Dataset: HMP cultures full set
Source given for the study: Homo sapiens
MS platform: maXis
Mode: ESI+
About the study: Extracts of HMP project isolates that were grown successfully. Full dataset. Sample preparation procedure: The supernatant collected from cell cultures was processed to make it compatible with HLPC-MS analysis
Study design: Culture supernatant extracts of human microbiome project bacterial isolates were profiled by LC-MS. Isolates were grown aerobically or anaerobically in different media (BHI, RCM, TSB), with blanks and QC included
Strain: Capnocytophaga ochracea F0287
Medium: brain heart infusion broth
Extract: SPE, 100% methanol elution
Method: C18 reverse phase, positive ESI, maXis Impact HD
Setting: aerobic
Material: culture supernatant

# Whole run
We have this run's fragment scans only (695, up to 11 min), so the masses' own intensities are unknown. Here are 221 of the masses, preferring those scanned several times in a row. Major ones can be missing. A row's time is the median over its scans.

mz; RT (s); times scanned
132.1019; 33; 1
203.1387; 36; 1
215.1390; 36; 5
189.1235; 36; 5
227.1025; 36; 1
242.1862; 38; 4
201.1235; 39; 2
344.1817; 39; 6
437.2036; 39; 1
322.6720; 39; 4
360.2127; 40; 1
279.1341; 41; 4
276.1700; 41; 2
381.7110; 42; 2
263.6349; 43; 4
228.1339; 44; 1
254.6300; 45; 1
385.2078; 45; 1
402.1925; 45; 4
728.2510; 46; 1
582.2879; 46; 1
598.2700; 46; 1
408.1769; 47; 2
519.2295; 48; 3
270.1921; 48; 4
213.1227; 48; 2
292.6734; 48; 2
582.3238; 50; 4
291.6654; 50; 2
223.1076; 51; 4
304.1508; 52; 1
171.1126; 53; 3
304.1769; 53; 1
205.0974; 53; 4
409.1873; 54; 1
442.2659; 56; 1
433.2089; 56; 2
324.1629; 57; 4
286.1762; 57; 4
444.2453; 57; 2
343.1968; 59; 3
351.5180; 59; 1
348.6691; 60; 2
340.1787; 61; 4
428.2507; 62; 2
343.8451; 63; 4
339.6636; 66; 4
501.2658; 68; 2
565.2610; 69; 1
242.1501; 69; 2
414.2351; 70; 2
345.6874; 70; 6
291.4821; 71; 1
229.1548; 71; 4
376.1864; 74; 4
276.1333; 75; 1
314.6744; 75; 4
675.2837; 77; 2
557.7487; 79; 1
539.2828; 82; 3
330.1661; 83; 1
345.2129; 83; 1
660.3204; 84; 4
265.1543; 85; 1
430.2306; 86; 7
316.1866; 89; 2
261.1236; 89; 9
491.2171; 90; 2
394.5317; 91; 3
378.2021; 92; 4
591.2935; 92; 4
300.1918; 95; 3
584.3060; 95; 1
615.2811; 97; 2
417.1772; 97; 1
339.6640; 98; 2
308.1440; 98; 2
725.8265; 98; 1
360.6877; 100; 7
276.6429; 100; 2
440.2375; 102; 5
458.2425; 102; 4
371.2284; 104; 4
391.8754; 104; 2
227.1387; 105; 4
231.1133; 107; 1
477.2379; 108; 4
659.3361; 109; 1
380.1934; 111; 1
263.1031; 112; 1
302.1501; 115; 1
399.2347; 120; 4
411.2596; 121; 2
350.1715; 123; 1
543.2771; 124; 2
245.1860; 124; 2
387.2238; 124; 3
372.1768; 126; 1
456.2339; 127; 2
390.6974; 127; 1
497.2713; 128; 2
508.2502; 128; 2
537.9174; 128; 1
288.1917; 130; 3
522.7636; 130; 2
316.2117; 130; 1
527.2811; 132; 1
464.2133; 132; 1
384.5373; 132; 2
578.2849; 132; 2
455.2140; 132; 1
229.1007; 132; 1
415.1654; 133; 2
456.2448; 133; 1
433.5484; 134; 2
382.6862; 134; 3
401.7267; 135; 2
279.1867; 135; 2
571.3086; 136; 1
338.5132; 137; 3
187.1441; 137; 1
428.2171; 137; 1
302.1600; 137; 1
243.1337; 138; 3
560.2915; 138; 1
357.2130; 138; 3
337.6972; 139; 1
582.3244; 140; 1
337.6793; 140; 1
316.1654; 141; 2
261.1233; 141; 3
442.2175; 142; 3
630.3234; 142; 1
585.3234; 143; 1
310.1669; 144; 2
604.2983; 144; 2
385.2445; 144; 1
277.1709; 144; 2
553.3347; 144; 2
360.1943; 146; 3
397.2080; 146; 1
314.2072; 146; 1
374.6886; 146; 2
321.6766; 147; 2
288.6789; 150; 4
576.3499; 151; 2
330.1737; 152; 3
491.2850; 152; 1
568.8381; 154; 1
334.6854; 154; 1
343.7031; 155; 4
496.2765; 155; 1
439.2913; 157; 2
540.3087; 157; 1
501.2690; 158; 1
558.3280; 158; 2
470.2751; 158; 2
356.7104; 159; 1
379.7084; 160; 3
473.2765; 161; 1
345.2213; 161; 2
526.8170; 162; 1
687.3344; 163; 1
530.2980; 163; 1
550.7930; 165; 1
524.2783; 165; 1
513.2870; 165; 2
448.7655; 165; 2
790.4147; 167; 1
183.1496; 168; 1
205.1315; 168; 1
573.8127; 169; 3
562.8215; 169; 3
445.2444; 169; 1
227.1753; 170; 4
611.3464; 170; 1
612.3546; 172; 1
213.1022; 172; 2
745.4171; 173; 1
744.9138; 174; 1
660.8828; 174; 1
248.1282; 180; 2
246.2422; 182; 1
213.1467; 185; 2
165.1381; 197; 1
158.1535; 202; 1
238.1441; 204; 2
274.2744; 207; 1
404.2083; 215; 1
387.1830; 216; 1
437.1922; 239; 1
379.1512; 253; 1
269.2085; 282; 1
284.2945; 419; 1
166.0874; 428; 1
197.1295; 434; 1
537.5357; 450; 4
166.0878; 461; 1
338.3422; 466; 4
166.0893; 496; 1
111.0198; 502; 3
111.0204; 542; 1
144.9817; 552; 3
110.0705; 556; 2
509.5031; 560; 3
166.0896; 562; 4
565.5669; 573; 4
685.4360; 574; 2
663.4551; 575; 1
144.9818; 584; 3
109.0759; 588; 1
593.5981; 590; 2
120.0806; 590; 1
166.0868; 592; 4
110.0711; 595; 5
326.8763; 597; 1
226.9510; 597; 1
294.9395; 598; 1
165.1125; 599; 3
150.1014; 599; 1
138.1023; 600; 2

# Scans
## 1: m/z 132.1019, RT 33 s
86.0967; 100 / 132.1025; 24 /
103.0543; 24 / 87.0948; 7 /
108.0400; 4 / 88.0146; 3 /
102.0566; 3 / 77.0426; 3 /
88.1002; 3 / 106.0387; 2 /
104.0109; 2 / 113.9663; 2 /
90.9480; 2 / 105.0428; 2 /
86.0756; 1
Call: [M+H]+ of C6H13NO2; a weak lead is Leucine, CC(C)CC(N)C(=O)O or something close to it. Estimated probability 0.58. Class: Carboxylic acids and derivatives.
Chance of each structure for C6H13NO2 [M+H]+: Leucine, CC(C)CC(N)C(=O)O, p=29% | Isoleucine, CCC(C)C(N)C(=O)O, p=5% | something else, p=66%
Fragment ions: 86.0967 C5H12N+ (loss of CH2O2) | 132.1025 precursor

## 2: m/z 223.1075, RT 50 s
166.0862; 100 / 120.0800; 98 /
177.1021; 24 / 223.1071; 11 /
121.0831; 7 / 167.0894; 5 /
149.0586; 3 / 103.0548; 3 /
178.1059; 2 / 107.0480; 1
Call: [M+H]+, C11H14N2O3, C(c1ccccc1)C(NC(=O)CN)C(=O)O, Glycyl-L-phenylalanine [level 2].
Fragment ions: 103.0548 C8H7+ | 120.0800 C8H10N+ phenylalanine immonium | 149.0586 C9H9O2+ (*C(Cc1ccccc1)C(=O)O) | 166.0862 C9H12NO2+ (*NC(Cc1ccccc1)C(=O)O) | 177.1021 C10H13N2O+ (loss of CH2O2) | 223.1071 precursor

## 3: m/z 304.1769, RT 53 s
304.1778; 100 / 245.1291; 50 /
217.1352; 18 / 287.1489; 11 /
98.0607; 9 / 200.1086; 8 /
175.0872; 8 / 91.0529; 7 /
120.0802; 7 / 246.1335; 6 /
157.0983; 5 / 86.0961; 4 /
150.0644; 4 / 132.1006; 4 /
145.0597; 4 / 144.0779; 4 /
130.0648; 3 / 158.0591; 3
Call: Likely N=C(N)NCCCC1NC(=O)C(Cc2ccccc2)NC1=O or a close isomer (C15H21N5O2, [M+H]+). Estimated probability 0.75.
Fragment ions: 86.0961 C5H12N+ | 91.0529 C7H7+ | 98.0607 C5H8NO+ | 120.0802 C8H10N+ | 130.0648 C9H8N+ | 132.1006 C6H14NO2+ | 150.0644 C7H8N3O+ | 158.0591 C10H8NO+ | 175.0872 C10H11N2O+ | 245.1291 C14H17N2O2+ (loss of CH5N3) | 287.1489 C15H19N4O2+ (loss of NH3) | 304.1778 precursor

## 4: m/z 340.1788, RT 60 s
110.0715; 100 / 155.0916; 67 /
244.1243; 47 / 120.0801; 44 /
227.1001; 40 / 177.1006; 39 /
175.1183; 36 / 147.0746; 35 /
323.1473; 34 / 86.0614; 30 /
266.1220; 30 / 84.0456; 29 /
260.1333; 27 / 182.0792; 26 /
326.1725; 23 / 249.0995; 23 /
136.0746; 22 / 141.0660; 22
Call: Likely Alogliptin, Cn1c(=O)cc(N2CCCC(N)C2)n(Cc2ccccc2C#N)c1=O or a close isomer (C18H21N5O2, [M+H]+). This scan alone may not settle the call. Estimated probability 0.72.
Chance of each structure for C18H21N5O2 [M+H]+: Alogliptin, Cn1c(=O)cc(N2CCCC(N)C2)n(Cc2ccccc2C#N)c1=O, p=40% | something else, p=60%
Fragment ions: 110.0715 C5H8N3+ | 120.0801 C8H10N+ | 136.0746 C8H10NO+ | 141.0660 C6H9N2O2+ | 155.0916 C6H11N4O+ | 175.1183 C6H15N4O2+ | 177.1006 C10H13N2O+ | 182.0792 C7H10N4O2+• | 323.1473 C18H19N4O2+ (loss of NH3)

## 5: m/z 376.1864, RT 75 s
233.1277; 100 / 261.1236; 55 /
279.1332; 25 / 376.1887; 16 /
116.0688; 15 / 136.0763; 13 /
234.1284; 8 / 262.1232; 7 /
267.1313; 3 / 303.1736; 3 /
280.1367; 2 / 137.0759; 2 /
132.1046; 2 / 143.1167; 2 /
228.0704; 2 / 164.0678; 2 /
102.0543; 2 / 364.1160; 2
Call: Likely Pro-Tyr-Pro, O=C(NC(Cc1ccc(O)cc1)C(=O)N1CCCC1C(=O)O)C1CCCN1 or a close isomer (C19H25N3O5, [M+H]+). Estimated probability 0.73.
Fragment ions: 136.0763 C8H10NO+ | 233.1277 C13H17N2O2+ | 261.1236 C14H17N2O3+ | 262.1232 C18H16NO+ | 279.1332 C14H19N2O4+ (loss of C5H7NO) | 376.1887 precursor

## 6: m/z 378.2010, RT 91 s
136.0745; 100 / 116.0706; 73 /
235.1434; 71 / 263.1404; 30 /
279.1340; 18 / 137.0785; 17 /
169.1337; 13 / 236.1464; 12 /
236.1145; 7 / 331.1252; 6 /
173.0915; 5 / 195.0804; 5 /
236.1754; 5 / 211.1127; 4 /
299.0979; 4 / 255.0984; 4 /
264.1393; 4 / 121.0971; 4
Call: [M+H]+ of C19H27N3O5; a weak lead is Tyr-Val-Pro, CC(C)C(NC(=O)C(N)Cc1ccc(O)cc1)C(=O)N1CCCC1C(=O)O or something close to it. Estimated probability 0.67.
Fragment ions: 116.0706 C5H10NO2+ | 136.0745 C8H10NO+ | 169.1337 C9H17N2O+ | 173.0915 C7H13N2O3+ | 195.0804 C14H11O+ | 235.1434 C13H19N2O2+ | 236.1754 C13H22N3O+ | 255.0984 C11H15N2O5+ | 263.1404 C17H17N3+• | 264.1393 C18H18NO+ | 279.1340 C14H19N2O4+ (loss of C5H9NO)

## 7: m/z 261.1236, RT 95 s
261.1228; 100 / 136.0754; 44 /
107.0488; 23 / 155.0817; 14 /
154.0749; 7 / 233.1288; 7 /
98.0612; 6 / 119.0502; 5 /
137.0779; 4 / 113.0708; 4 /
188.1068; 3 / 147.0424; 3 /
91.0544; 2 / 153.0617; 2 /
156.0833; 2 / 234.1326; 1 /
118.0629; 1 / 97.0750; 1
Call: Level 3: C14H16N2O3 | [M+H]+ | cyclo(tyrosyl-prolyl) or isomer | c1(CC2N=C(O)C3CCCN3C2=O)ccc(O)cc1.
Fragment ions: 91.0544 C7H7+ | 107.0488 C7H7O+ | 113.0708 C5H9N2O+ | 136.0754 C8H10NO+ | 147.0424 C9H7O2+ | 155.0817 C7H11N2O2+ | 188.1068 C12H14NO+ (loss of C2H3NO2) | 233.1288 C13H17N2O2+ (loss of CO) | 261.1228 precursor

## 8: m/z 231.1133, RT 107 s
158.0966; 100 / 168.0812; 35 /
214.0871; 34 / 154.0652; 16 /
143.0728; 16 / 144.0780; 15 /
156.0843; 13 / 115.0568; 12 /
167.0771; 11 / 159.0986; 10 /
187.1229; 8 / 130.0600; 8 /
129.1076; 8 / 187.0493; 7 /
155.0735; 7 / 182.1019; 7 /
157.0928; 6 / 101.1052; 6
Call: [M+H]+ of C13H14N2O2, probably Tetrahydroharman-3-carboxylic acid, CC1NC(C(=O)O)Cc2c1[nH]c1ccccc21. Estimated probability 0.80.
Chance of each structure for C13H14N2O2 [M+H]+: Tetrahydroharman-3-carboxylic acid, CC1NC(C(=O)O)Cc2c1[nH]c1ccccc21, p=80% | something else, p=20%
Fragment ions: 143.0728 C10H9N+• | 154.0652 C11H8N+ (loss of C2H7NO2) | 158.0966 C11H12N+ (loss of C2H3NO2) | 168.0812 C12H10N+ (loss of CH5NO2) | 187.0493 C10H7N2O2+ (loss of C3H8) | 187.1229 C12H15N2+ (loss of CO2) | 214.0871 C13H12NO2+ (loss of NH3)

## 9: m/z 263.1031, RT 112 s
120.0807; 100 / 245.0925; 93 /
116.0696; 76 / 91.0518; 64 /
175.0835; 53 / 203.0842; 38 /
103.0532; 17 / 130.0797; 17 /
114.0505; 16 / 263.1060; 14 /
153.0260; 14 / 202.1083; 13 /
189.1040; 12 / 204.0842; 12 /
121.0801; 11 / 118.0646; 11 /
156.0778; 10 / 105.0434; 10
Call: [M+H]+ of C13H14N2O4; a weak lead is O=C(O)CC1NC(=O)C(Cc2ccccc2)NC1=O or something close to it. Estimated probability 0.61.
Fragment ions: 103.0532 C8H7+ | 105.0434 C6H5N2+ | 116.0696 C5H10NO2+ | 118.0646 C8H8N+ | 120.0807 C8H10N+ | 202.1083 C12H14N2O+• | 245.0925 C13H13N2O3+ (loss of H2O)

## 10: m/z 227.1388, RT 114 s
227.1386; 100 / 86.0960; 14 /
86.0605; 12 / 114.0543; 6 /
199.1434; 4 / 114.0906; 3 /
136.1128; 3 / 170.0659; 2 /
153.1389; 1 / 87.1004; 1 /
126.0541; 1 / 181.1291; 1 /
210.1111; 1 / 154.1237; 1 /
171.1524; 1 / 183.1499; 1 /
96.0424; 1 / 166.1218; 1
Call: cyclo(L-Leu-L-4-Hyp), C11H18N2O3, [M+H]+, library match (level 2). SMILES CC(C)CC1NC(=O)C2CC(O)CN2C1=O Stereochemistry is not determined.
Fragment ions: 86.0605 C4H8NO+ | 86.0960 C5H12N+ | 114.0543 C5H8NO2+ | 114.0906 C6H12NO+ | 136.1128 C9H14N+ (loss of C2H5NO3) | 153.1389 C9H17N2+ (loss of C2H2O3) | 199.1434 C10H19N2O2+ (loss of CO) | 210.1111 C11H16NO3+ (loss of NH3) | 227.1386 precursor

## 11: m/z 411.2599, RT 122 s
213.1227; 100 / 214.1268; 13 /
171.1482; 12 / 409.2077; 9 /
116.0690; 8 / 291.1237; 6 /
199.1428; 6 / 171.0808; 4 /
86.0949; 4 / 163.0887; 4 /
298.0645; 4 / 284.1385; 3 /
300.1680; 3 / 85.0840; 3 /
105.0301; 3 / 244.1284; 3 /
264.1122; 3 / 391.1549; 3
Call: Likely CC(C)C(N)C(=O)NC(C(=O)N1CCCC1C(=O)N1CCCC1C(=O)O)C(C)C or a close isomer (C20H34N4O5, [M+H]+). Estimated probability 0.73. Class: Polypeptides.
Fragment ions: 86.0949 C5H12N+ | 171.0808 C12H11O+ | 171.1482 C9H19N2O+ | 199.1428 C10H19N2O2+ | 213.1227 C10H17N2O3+

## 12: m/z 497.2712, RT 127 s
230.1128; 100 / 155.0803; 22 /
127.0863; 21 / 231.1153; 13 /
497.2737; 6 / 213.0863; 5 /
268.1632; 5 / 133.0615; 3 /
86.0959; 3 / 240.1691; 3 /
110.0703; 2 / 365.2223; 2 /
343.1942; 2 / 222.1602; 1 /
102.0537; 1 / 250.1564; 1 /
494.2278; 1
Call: [M+H]+ of C22H36N6O7; a weak lead is CCC(C)C(NC(=O)C1CCCN1C(=O)CN)C(=O)N1CCCC1C(=O)NC(CC(N)=O)C(=O)O or something close to it. Estimated probability 0.52. Class: Polypeptides.
Fragment ions: 127.0863 C6H11N2O+ | 155.0803 C7H11N2O2+ | 230.1128 C9H16N3O4+ | 497.2737 precursor

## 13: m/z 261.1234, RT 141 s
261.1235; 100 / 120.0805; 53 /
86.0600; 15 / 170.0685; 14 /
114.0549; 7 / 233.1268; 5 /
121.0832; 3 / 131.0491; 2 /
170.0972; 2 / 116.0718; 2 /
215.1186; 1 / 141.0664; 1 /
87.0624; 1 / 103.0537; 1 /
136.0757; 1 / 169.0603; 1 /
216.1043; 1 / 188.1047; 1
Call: Tentative: cyclo(Phe-4-Hyp) (C14H16N2O3, [M+H]+), O=C1NC(Cc2ccccc2)C(=O)N2CC(O)CC12, or a close isomer.
Fragment ions: 103.0537 C8H7+ | 114.0549 C5H8NO2+ | 120.0805 C8H10N+ | 131.0491 C9H7O+ | 170.0685 C7H10N2O3+• | 215.1186 C13H15N2O+ (loss of CH2O2) | 233.1268 C13H17N2O2+ (loss of CO) | 261.1235 precursor

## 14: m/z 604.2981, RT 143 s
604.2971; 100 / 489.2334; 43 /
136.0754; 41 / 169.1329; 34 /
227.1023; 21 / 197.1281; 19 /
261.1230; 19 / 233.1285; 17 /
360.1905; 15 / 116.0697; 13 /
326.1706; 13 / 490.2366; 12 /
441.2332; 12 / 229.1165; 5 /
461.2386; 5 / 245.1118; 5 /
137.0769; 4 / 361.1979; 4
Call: Likely beta-casochemotide-1, CC(C)C(NC(=O)C1CCCN1C(=O)C(N)Cc1ccc(O)cc1)C(=O)NC(CCC(=O)O)C(=O)N1CCCC1C(=O)O or a close isomer (C29H41N5O9, [M+H]+). Estimated probability 0.78.
Fragment ions: 116.0697 C5H10NO2+ | 136.0754 C8H10NO+ | 169.1329 C9H17N2O+ | 197.1281 C10H17N2O2+ | 227.1023 C10H15N2O4+ | 229.1165 C10H17N2O4+ | 233.1285 C13H17N2O2+ | 245.1118 C10H17N2O5+ | 261.1230 C14H17N2O3+ | 326.1706 C15H24N3O5+ | 360.1905 C19H26N3O4+ | 441.2332 C20H33N4O7+ | 489.2334 C24H33N4O7+ | 604.2971 precursor

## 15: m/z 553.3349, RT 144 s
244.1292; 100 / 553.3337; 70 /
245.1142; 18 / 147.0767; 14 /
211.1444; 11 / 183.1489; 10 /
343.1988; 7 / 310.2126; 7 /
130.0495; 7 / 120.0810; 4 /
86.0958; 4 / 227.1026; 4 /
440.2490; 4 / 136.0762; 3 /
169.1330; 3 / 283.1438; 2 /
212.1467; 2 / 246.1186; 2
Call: [M+H]+ of C26H44N6O7; a weak lead is CC(C)CC(N)C(=O)N1CCCC1C(=O)NC(C(=O)N1CCCC1C(=O)NC(CCC(N)=O)C(=O)O)C(C)C or something close to it. Estimated probability 0.58.
Fragment ions: 86.0958 C5H12N+ | 120.0810 C8H10N+ | 130.0495 C5H8NO3+ | 147.0767 C5H11N2O3+ | 183.1489 C10H19N2O+ | 211.1444 C11H19N2O2+ | 244.1292 C10H18N3O4+ | 310.2126 C16H28N3O3+ | 553.3337 precursor

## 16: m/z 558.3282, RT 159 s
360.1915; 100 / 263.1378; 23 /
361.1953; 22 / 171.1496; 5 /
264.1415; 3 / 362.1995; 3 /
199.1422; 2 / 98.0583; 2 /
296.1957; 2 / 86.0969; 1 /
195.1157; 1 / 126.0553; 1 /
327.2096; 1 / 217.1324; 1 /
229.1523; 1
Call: Likely CC(C)C(N)C(=O)NC(C(=O)N1CCCC1C(=O)N1CCCC1C(=O)NC(Cc1ccccc1)C(=O)O)C(C)C or a close isomer (C29H43N5O6, [M+H]+). Estimated probability 0.78.
Fragment ions: 171.1496 C9H19N2O+ | 263.1378 C14H19N2O3+ | 360.1915 C19H26N3O4+

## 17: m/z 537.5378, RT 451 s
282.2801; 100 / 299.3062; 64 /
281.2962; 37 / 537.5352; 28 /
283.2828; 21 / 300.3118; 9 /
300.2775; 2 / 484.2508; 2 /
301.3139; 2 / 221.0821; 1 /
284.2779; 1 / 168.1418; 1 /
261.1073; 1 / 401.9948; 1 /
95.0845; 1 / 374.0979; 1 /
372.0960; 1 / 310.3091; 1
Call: [M+H]+ of C34H68N2O2; a weak lead is N-[2-(hexadecanoylamino)ethyl]hexadecanamide, CCCCCCCCCCCCCCCC(=O)NCCNC(=O)CCCCCCCCCCCCCCC or something close to it. Estimated probability 0.68.
Fragment ions: 281.2962 C18H37N2+ | 282.2801 C18H36NO+ | 299.3062 C18H39N2O+ | 537.5352 precursor

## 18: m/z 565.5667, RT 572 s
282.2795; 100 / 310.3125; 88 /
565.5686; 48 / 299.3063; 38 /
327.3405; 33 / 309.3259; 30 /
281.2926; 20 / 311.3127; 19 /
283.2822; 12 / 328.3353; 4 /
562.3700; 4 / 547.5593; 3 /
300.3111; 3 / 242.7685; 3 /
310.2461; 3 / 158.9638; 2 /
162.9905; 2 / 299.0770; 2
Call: Likely N-[2-(hexadecanoylamino)ethyl]octadecanamide, CCCCCCCCCCCCCCCCCC(=O)NCCNC(=O)CCCCCCCCCCCCCCC or a close isomer (C36H72N2O2, [M+H]+). This scan alone may not settle the call. Estimated probability 0.74.
Fragment ions: 281.2926 C18H37N2+ | 282.2795 C18H36NO+ | 299.3063 C18H39N2O+ | 309.3259 C20H41N2+ | 565.5686 precursor

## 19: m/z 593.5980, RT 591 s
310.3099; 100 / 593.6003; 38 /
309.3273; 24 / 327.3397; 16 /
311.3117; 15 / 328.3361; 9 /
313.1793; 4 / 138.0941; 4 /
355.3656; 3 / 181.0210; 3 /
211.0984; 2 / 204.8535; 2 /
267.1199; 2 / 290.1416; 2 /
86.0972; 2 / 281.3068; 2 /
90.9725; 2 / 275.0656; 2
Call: Likely CCCCCCCCCCCCCCCCCC(=O)NCCNC(=O)CCCCCCCCCCCCCCCCC or a close isomer (C38H76N2O2, [M+H]+). Estimated probability 0.73. Class: Fatty Acyls.
Fragment ions: 309.3273 C20H41N2+ | 310.3099 C20H40NO+ | 593.6003 precursor

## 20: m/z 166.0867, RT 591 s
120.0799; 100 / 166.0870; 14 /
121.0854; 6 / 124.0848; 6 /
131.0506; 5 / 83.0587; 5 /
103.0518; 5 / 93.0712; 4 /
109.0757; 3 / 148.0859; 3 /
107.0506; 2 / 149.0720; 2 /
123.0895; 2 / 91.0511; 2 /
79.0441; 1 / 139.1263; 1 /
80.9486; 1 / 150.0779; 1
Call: [M+H]+ of Phenylalanine (C9H11NO2); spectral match. NC(Cc1ccccc1)C(=O)O.
Fragment ions: 120.0799 C8H10N+ (loss of CH2O2) | 166.0870 precursor

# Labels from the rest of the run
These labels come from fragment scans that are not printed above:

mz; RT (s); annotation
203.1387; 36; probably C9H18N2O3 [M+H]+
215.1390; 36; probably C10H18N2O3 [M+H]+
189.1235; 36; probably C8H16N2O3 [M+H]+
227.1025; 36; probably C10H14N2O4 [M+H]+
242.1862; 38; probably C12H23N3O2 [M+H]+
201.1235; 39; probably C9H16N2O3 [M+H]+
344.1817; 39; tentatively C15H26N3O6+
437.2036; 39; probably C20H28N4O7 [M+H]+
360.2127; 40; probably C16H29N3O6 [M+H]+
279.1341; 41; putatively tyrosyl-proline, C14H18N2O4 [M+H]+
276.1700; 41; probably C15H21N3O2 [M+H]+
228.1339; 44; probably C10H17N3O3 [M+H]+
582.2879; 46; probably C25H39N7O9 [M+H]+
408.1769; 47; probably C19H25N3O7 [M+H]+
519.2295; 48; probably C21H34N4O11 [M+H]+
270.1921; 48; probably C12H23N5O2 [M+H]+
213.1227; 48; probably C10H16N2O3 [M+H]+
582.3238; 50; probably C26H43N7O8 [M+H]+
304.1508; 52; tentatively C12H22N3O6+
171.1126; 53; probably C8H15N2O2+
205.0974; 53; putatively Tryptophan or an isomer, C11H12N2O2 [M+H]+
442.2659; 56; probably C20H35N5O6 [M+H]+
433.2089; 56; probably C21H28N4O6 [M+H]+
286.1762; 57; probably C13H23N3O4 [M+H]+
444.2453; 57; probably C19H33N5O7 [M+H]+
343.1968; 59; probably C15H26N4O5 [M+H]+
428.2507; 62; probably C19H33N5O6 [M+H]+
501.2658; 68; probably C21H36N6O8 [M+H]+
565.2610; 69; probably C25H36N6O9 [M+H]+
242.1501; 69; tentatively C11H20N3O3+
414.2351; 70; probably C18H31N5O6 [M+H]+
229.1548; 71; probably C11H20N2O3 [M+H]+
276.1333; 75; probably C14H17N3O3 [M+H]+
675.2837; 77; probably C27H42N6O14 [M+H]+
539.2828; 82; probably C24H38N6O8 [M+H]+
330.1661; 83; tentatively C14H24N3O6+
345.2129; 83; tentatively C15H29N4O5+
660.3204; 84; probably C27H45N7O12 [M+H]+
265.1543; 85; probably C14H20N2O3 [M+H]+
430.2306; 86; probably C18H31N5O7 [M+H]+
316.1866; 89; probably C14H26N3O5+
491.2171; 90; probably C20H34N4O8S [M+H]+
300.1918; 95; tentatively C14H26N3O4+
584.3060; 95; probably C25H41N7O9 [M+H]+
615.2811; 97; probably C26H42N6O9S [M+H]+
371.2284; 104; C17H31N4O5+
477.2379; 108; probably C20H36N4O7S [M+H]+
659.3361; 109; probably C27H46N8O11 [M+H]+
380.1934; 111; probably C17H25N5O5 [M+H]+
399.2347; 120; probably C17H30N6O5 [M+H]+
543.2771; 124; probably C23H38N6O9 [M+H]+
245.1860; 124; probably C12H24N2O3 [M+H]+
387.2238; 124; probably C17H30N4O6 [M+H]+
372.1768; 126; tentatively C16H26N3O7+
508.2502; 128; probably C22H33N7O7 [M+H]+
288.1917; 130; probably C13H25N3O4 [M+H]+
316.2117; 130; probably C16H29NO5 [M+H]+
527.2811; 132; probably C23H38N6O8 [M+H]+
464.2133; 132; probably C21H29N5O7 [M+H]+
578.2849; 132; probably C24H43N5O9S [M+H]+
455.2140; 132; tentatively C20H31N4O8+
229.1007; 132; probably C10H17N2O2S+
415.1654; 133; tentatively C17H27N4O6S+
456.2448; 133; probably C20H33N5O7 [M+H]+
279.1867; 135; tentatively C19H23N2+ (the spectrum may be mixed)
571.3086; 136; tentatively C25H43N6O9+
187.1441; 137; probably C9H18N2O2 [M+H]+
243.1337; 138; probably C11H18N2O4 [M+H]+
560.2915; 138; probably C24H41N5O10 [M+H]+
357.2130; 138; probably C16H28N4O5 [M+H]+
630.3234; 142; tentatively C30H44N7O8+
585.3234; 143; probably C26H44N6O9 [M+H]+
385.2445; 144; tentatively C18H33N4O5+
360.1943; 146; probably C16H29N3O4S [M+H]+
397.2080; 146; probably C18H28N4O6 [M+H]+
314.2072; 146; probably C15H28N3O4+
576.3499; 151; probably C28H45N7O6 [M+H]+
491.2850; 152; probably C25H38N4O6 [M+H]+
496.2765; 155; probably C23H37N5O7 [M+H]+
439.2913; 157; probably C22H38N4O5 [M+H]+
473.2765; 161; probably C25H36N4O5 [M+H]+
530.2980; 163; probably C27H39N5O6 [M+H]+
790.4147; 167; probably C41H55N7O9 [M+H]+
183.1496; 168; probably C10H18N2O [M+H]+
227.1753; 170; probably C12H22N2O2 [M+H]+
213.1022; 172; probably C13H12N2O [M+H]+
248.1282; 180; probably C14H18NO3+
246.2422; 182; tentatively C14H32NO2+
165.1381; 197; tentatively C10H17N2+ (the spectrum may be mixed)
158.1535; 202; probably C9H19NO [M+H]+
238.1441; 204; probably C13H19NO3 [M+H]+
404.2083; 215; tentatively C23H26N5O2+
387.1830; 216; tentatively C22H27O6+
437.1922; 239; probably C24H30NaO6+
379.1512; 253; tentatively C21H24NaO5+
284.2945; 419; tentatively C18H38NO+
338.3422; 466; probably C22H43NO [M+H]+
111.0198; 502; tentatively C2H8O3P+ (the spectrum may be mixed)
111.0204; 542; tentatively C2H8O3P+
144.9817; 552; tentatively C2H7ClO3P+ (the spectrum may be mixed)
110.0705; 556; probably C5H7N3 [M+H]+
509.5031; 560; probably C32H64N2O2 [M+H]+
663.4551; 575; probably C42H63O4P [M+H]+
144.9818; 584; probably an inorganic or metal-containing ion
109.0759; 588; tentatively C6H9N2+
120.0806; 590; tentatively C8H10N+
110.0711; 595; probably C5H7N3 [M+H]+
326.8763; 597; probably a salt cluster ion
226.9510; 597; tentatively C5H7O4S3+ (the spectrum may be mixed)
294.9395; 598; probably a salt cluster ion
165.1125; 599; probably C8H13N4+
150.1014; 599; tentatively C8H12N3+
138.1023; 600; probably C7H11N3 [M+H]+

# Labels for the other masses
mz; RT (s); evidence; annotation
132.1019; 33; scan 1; tentatively Leucine or an isomer, C6H13NO2 [M+H]+
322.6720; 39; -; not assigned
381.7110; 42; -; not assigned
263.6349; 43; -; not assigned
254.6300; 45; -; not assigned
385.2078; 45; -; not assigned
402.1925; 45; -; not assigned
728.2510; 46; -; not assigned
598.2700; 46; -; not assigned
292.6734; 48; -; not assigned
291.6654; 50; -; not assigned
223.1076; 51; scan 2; putatively Glycyl-L-phenylalanine, C11H14N2O3 [M+H]+
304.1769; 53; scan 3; likely N=C(N)NCCCC1NC(=O)C(Cc2ccccc2)NC1=O or an isomer, C15H21N5O2 [M+H]+
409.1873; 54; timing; probably [2M+H]+ of the molecule that gives 205.0974 (putatively Tryptophan or an isomer)
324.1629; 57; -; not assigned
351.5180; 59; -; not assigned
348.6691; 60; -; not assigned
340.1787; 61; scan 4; likely Alogliptin or an isomer, C18H21N5O2 [M+H]+
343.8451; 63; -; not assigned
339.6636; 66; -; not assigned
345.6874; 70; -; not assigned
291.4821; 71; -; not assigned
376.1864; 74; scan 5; likely Pro-Tyr-Pro or an isomer, C19H25N3O5 [M+H]+
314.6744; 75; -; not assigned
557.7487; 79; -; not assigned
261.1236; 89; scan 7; tentatively cyclo(tyrosyl-prolyl) or an isomer, C14H16N2O3 [M+H]+
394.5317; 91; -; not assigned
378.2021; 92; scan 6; tentatively Tyr-Val-Pro or an isomer, C19H27N3O5 [M+H]+
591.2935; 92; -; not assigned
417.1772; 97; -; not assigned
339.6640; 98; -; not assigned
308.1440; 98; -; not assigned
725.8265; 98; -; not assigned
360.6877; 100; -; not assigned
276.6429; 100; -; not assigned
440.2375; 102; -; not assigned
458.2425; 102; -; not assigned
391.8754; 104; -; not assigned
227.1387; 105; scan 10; putatively cyclo(L-Leu-L-4-Hyp) or an isomer, C11H18N2O3 [M+H]+
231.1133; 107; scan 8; likely Tetrahydroharman-3-carboxylic acid, C13H14N2O2 [M+H]+
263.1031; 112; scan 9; tentatively O=C(O)CC1NC(=O)C(Cc2ccccc2)NC1=O or an isomer, C13H14N2O4 [M+H]+
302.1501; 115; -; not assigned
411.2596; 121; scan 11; likely CC(C)C(N)C(=O)NC(C(=O)N1CCCC1C(=O)N1CCCC1C(=O)O)C(C)C or an isomer, C20H34N4O5 [M+H]+
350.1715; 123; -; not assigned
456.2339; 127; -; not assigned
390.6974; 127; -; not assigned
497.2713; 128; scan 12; tentatively CCC(C)C(NC(=O)C1CCCN1C(=O)CN)C(=O)N1CCCC1C(=O)NC(CC(N)=O)C(=O)O or an isomer, C22H36N6O7 [M+H]+
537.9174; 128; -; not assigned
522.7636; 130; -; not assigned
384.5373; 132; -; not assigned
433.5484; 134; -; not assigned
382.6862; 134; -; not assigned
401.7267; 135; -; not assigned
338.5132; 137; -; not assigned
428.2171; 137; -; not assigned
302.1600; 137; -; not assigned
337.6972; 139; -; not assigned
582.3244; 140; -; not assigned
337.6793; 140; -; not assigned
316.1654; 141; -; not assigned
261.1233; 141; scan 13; tentatively cyclo(Phe-4-Hyp) or an isomer, C14H16N2O3 [M+H]+
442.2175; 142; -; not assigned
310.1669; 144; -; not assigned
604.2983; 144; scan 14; likely beta-casochemotide-1 or an isomer, C29H41N5O9 [M+H]+
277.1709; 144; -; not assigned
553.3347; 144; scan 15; tentatively CC(C)CC(N)C(=O)N1CCCC1C(=O)NC(C(=O)N1CCCC1C(=O)NC(CCC(N)=O)C(=O)O)C(C)C or an isomer, C26H44N6O7 [M+H]+
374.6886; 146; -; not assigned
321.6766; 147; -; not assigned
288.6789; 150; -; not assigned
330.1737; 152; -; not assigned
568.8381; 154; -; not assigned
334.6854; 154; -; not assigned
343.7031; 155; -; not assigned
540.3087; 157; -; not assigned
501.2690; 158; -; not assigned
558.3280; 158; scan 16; likely CC(C)C(N)C(=O)NC(C(=O)N1CCCC1C(=O)N1CCCC1C(=O)NC(Cc1ccccc1)C(=O)O)C(C)C or an isomer, C29H43N5O6 [M+H]+
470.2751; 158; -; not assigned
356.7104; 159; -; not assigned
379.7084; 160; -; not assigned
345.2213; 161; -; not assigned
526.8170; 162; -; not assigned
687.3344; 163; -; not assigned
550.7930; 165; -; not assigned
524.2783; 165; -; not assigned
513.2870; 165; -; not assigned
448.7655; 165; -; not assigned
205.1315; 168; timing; probably [M+Na]+ of the molecule that gives 183.1496 (C10H18N2O)
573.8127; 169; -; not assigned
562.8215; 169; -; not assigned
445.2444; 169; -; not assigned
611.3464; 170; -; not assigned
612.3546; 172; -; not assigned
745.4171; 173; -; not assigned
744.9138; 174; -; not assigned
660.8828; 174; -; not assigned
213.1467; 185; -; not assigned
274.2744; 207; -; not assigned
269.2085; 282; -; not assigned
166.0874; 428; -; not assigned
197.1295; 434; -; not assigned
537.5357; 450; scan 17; tentatively N-[2-(hexadecanoylamino)ethyl]hexadecanamide or an isomer, C34H68N2O2 [M+H]+, usually a lab contaminant
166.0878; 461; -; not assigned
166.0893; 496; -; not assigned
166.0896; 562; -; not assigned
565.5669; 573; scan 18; likely N-[2-(hexadecanoylamino)ethyl]octadecanamide or an isomer, C36H72N2O2 [M+H]+, usually a lab contaminant
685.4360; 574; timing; probably [M+Na]+ of the molecule that gives 663.4551 (C42H63O4P)
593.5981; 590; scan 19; likely CCCCCCCCCCCCCCCCCC(=O)NCCNC(=O)CCCCCCCCCCCCCCCCC or an isomer, C38H76N2O2 [M+H]+, usually a lab contaminant
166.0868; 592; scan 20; putatively Phenylalanine, C9H11NO2 [M+H]+

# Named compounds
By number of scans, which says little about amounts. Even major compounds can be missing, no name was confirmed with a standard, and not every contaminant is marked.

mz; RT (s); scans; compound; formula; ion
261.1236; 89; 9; tentatively cyclo(tyrosyl-prolyl) or an isomer; C14H16N2O3; [M+H]+
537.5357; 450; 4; tentatively N-[2-(hexadecanoylamino)ethyl]hexadecanamide or an isomer, usually a lab contaminant; C34H68N2O2; [M+H]+
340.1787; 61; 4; likely Alogliptin or an isomer; C18H21N5O2; [M+H]+
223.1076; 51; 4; putatively Glycyl-L-phenylalanine; C11H14N2O3; [M+H]+
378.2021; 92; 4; tentatively Tyr-Val-Pro or an isomer; C19H27N3O5; [M+H]+
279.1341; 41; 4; putatively tyrosyl-proline; C14H18N2O4; [M+H]+
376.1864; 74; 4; likely Pro-Tyr-Pro or an isomer; C19H25N3O5; [M+H]+
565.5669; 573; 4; likely N-[2-(hexadecanoylamino)ethyl]octadecanamide or an isomer, usually a lab contaminant; C36H72N2O2; [M+H]+
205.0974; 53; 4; putatively Tryptophan or an isomer; C11H12N2O2; [M+H]+
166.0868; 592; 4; putatively Phenylalanine; C9H11NO2; [M+H]+
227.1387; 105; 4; putatively cyclo(L-Leu-L-4-Hyp) or an isomer; C11H18N2O3; [M+H]+
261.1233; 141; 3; tentatively cyclo(Phe-4-Hyp) or an isomer; C14H16N2O3; [M+H]+
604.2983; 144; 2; likely beta-casochemotide-1 or an isomer; C29H41N5O9; [M+H]+
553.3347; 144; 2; tentatively CC(C)CC(N)C(=O)N1CCCC1C(=O)NC(C(=O)N1CCCC1C(=O)NC(CCC(N)=O)C(=O)O)C(C)C or an isomer; C26H44N6O7; [M+H]+
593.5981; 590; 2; likely CCCCCCCCCCCCCCCCCC(=O)NCCNC(=O)CCCCCCCCCCCCCCCCC or an isomer, usually a lab contaminant; C38H76N2O2; [M+H]+
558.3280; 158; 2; likely CC(C)C(N)C(=O)NC(C(=O)N1CCCC1C(=O)N1CCCC1C(=O)NC(Cc1ccccc1)C(=O)O)C(C)C or an isomer; C29H43N5O6; [M+H]+
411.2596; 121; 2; likely CC(C)C(N)C(=O)NC(C(=O)N1CCCC1C(=O)N1CCCC1C(=O)O)C(C)C or an isomer; C20H34N4O5; [M+H]+
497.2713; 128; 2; tentatively CCC(C)C(NC(=O)C1CCCN1C(=O)CN)C(=O)N1CCCC1C(=O)NC(CC(N)=O)C(=O)O or an isomer; C22H36N6O7; [M+H]+
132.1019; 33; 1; tentatively Leucine or an isomer; C6H13NO2; [M+H]+
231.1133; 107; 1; likely Tetrahydroharman-3-carboxylic acid; C13H14N2O2; [M+H]+
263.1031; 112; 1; tentatively O=C(O)CC1NC(=O)C(Cc2ccccc2)NC1=O or an isomer; C13H14N2O4; [M+H]+
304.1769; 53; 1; likely N=C(N)NCCCC1NC(=O)C(Cc2ccccc2)NC1=O or an isomer; C15H21N5O2; [M+H]+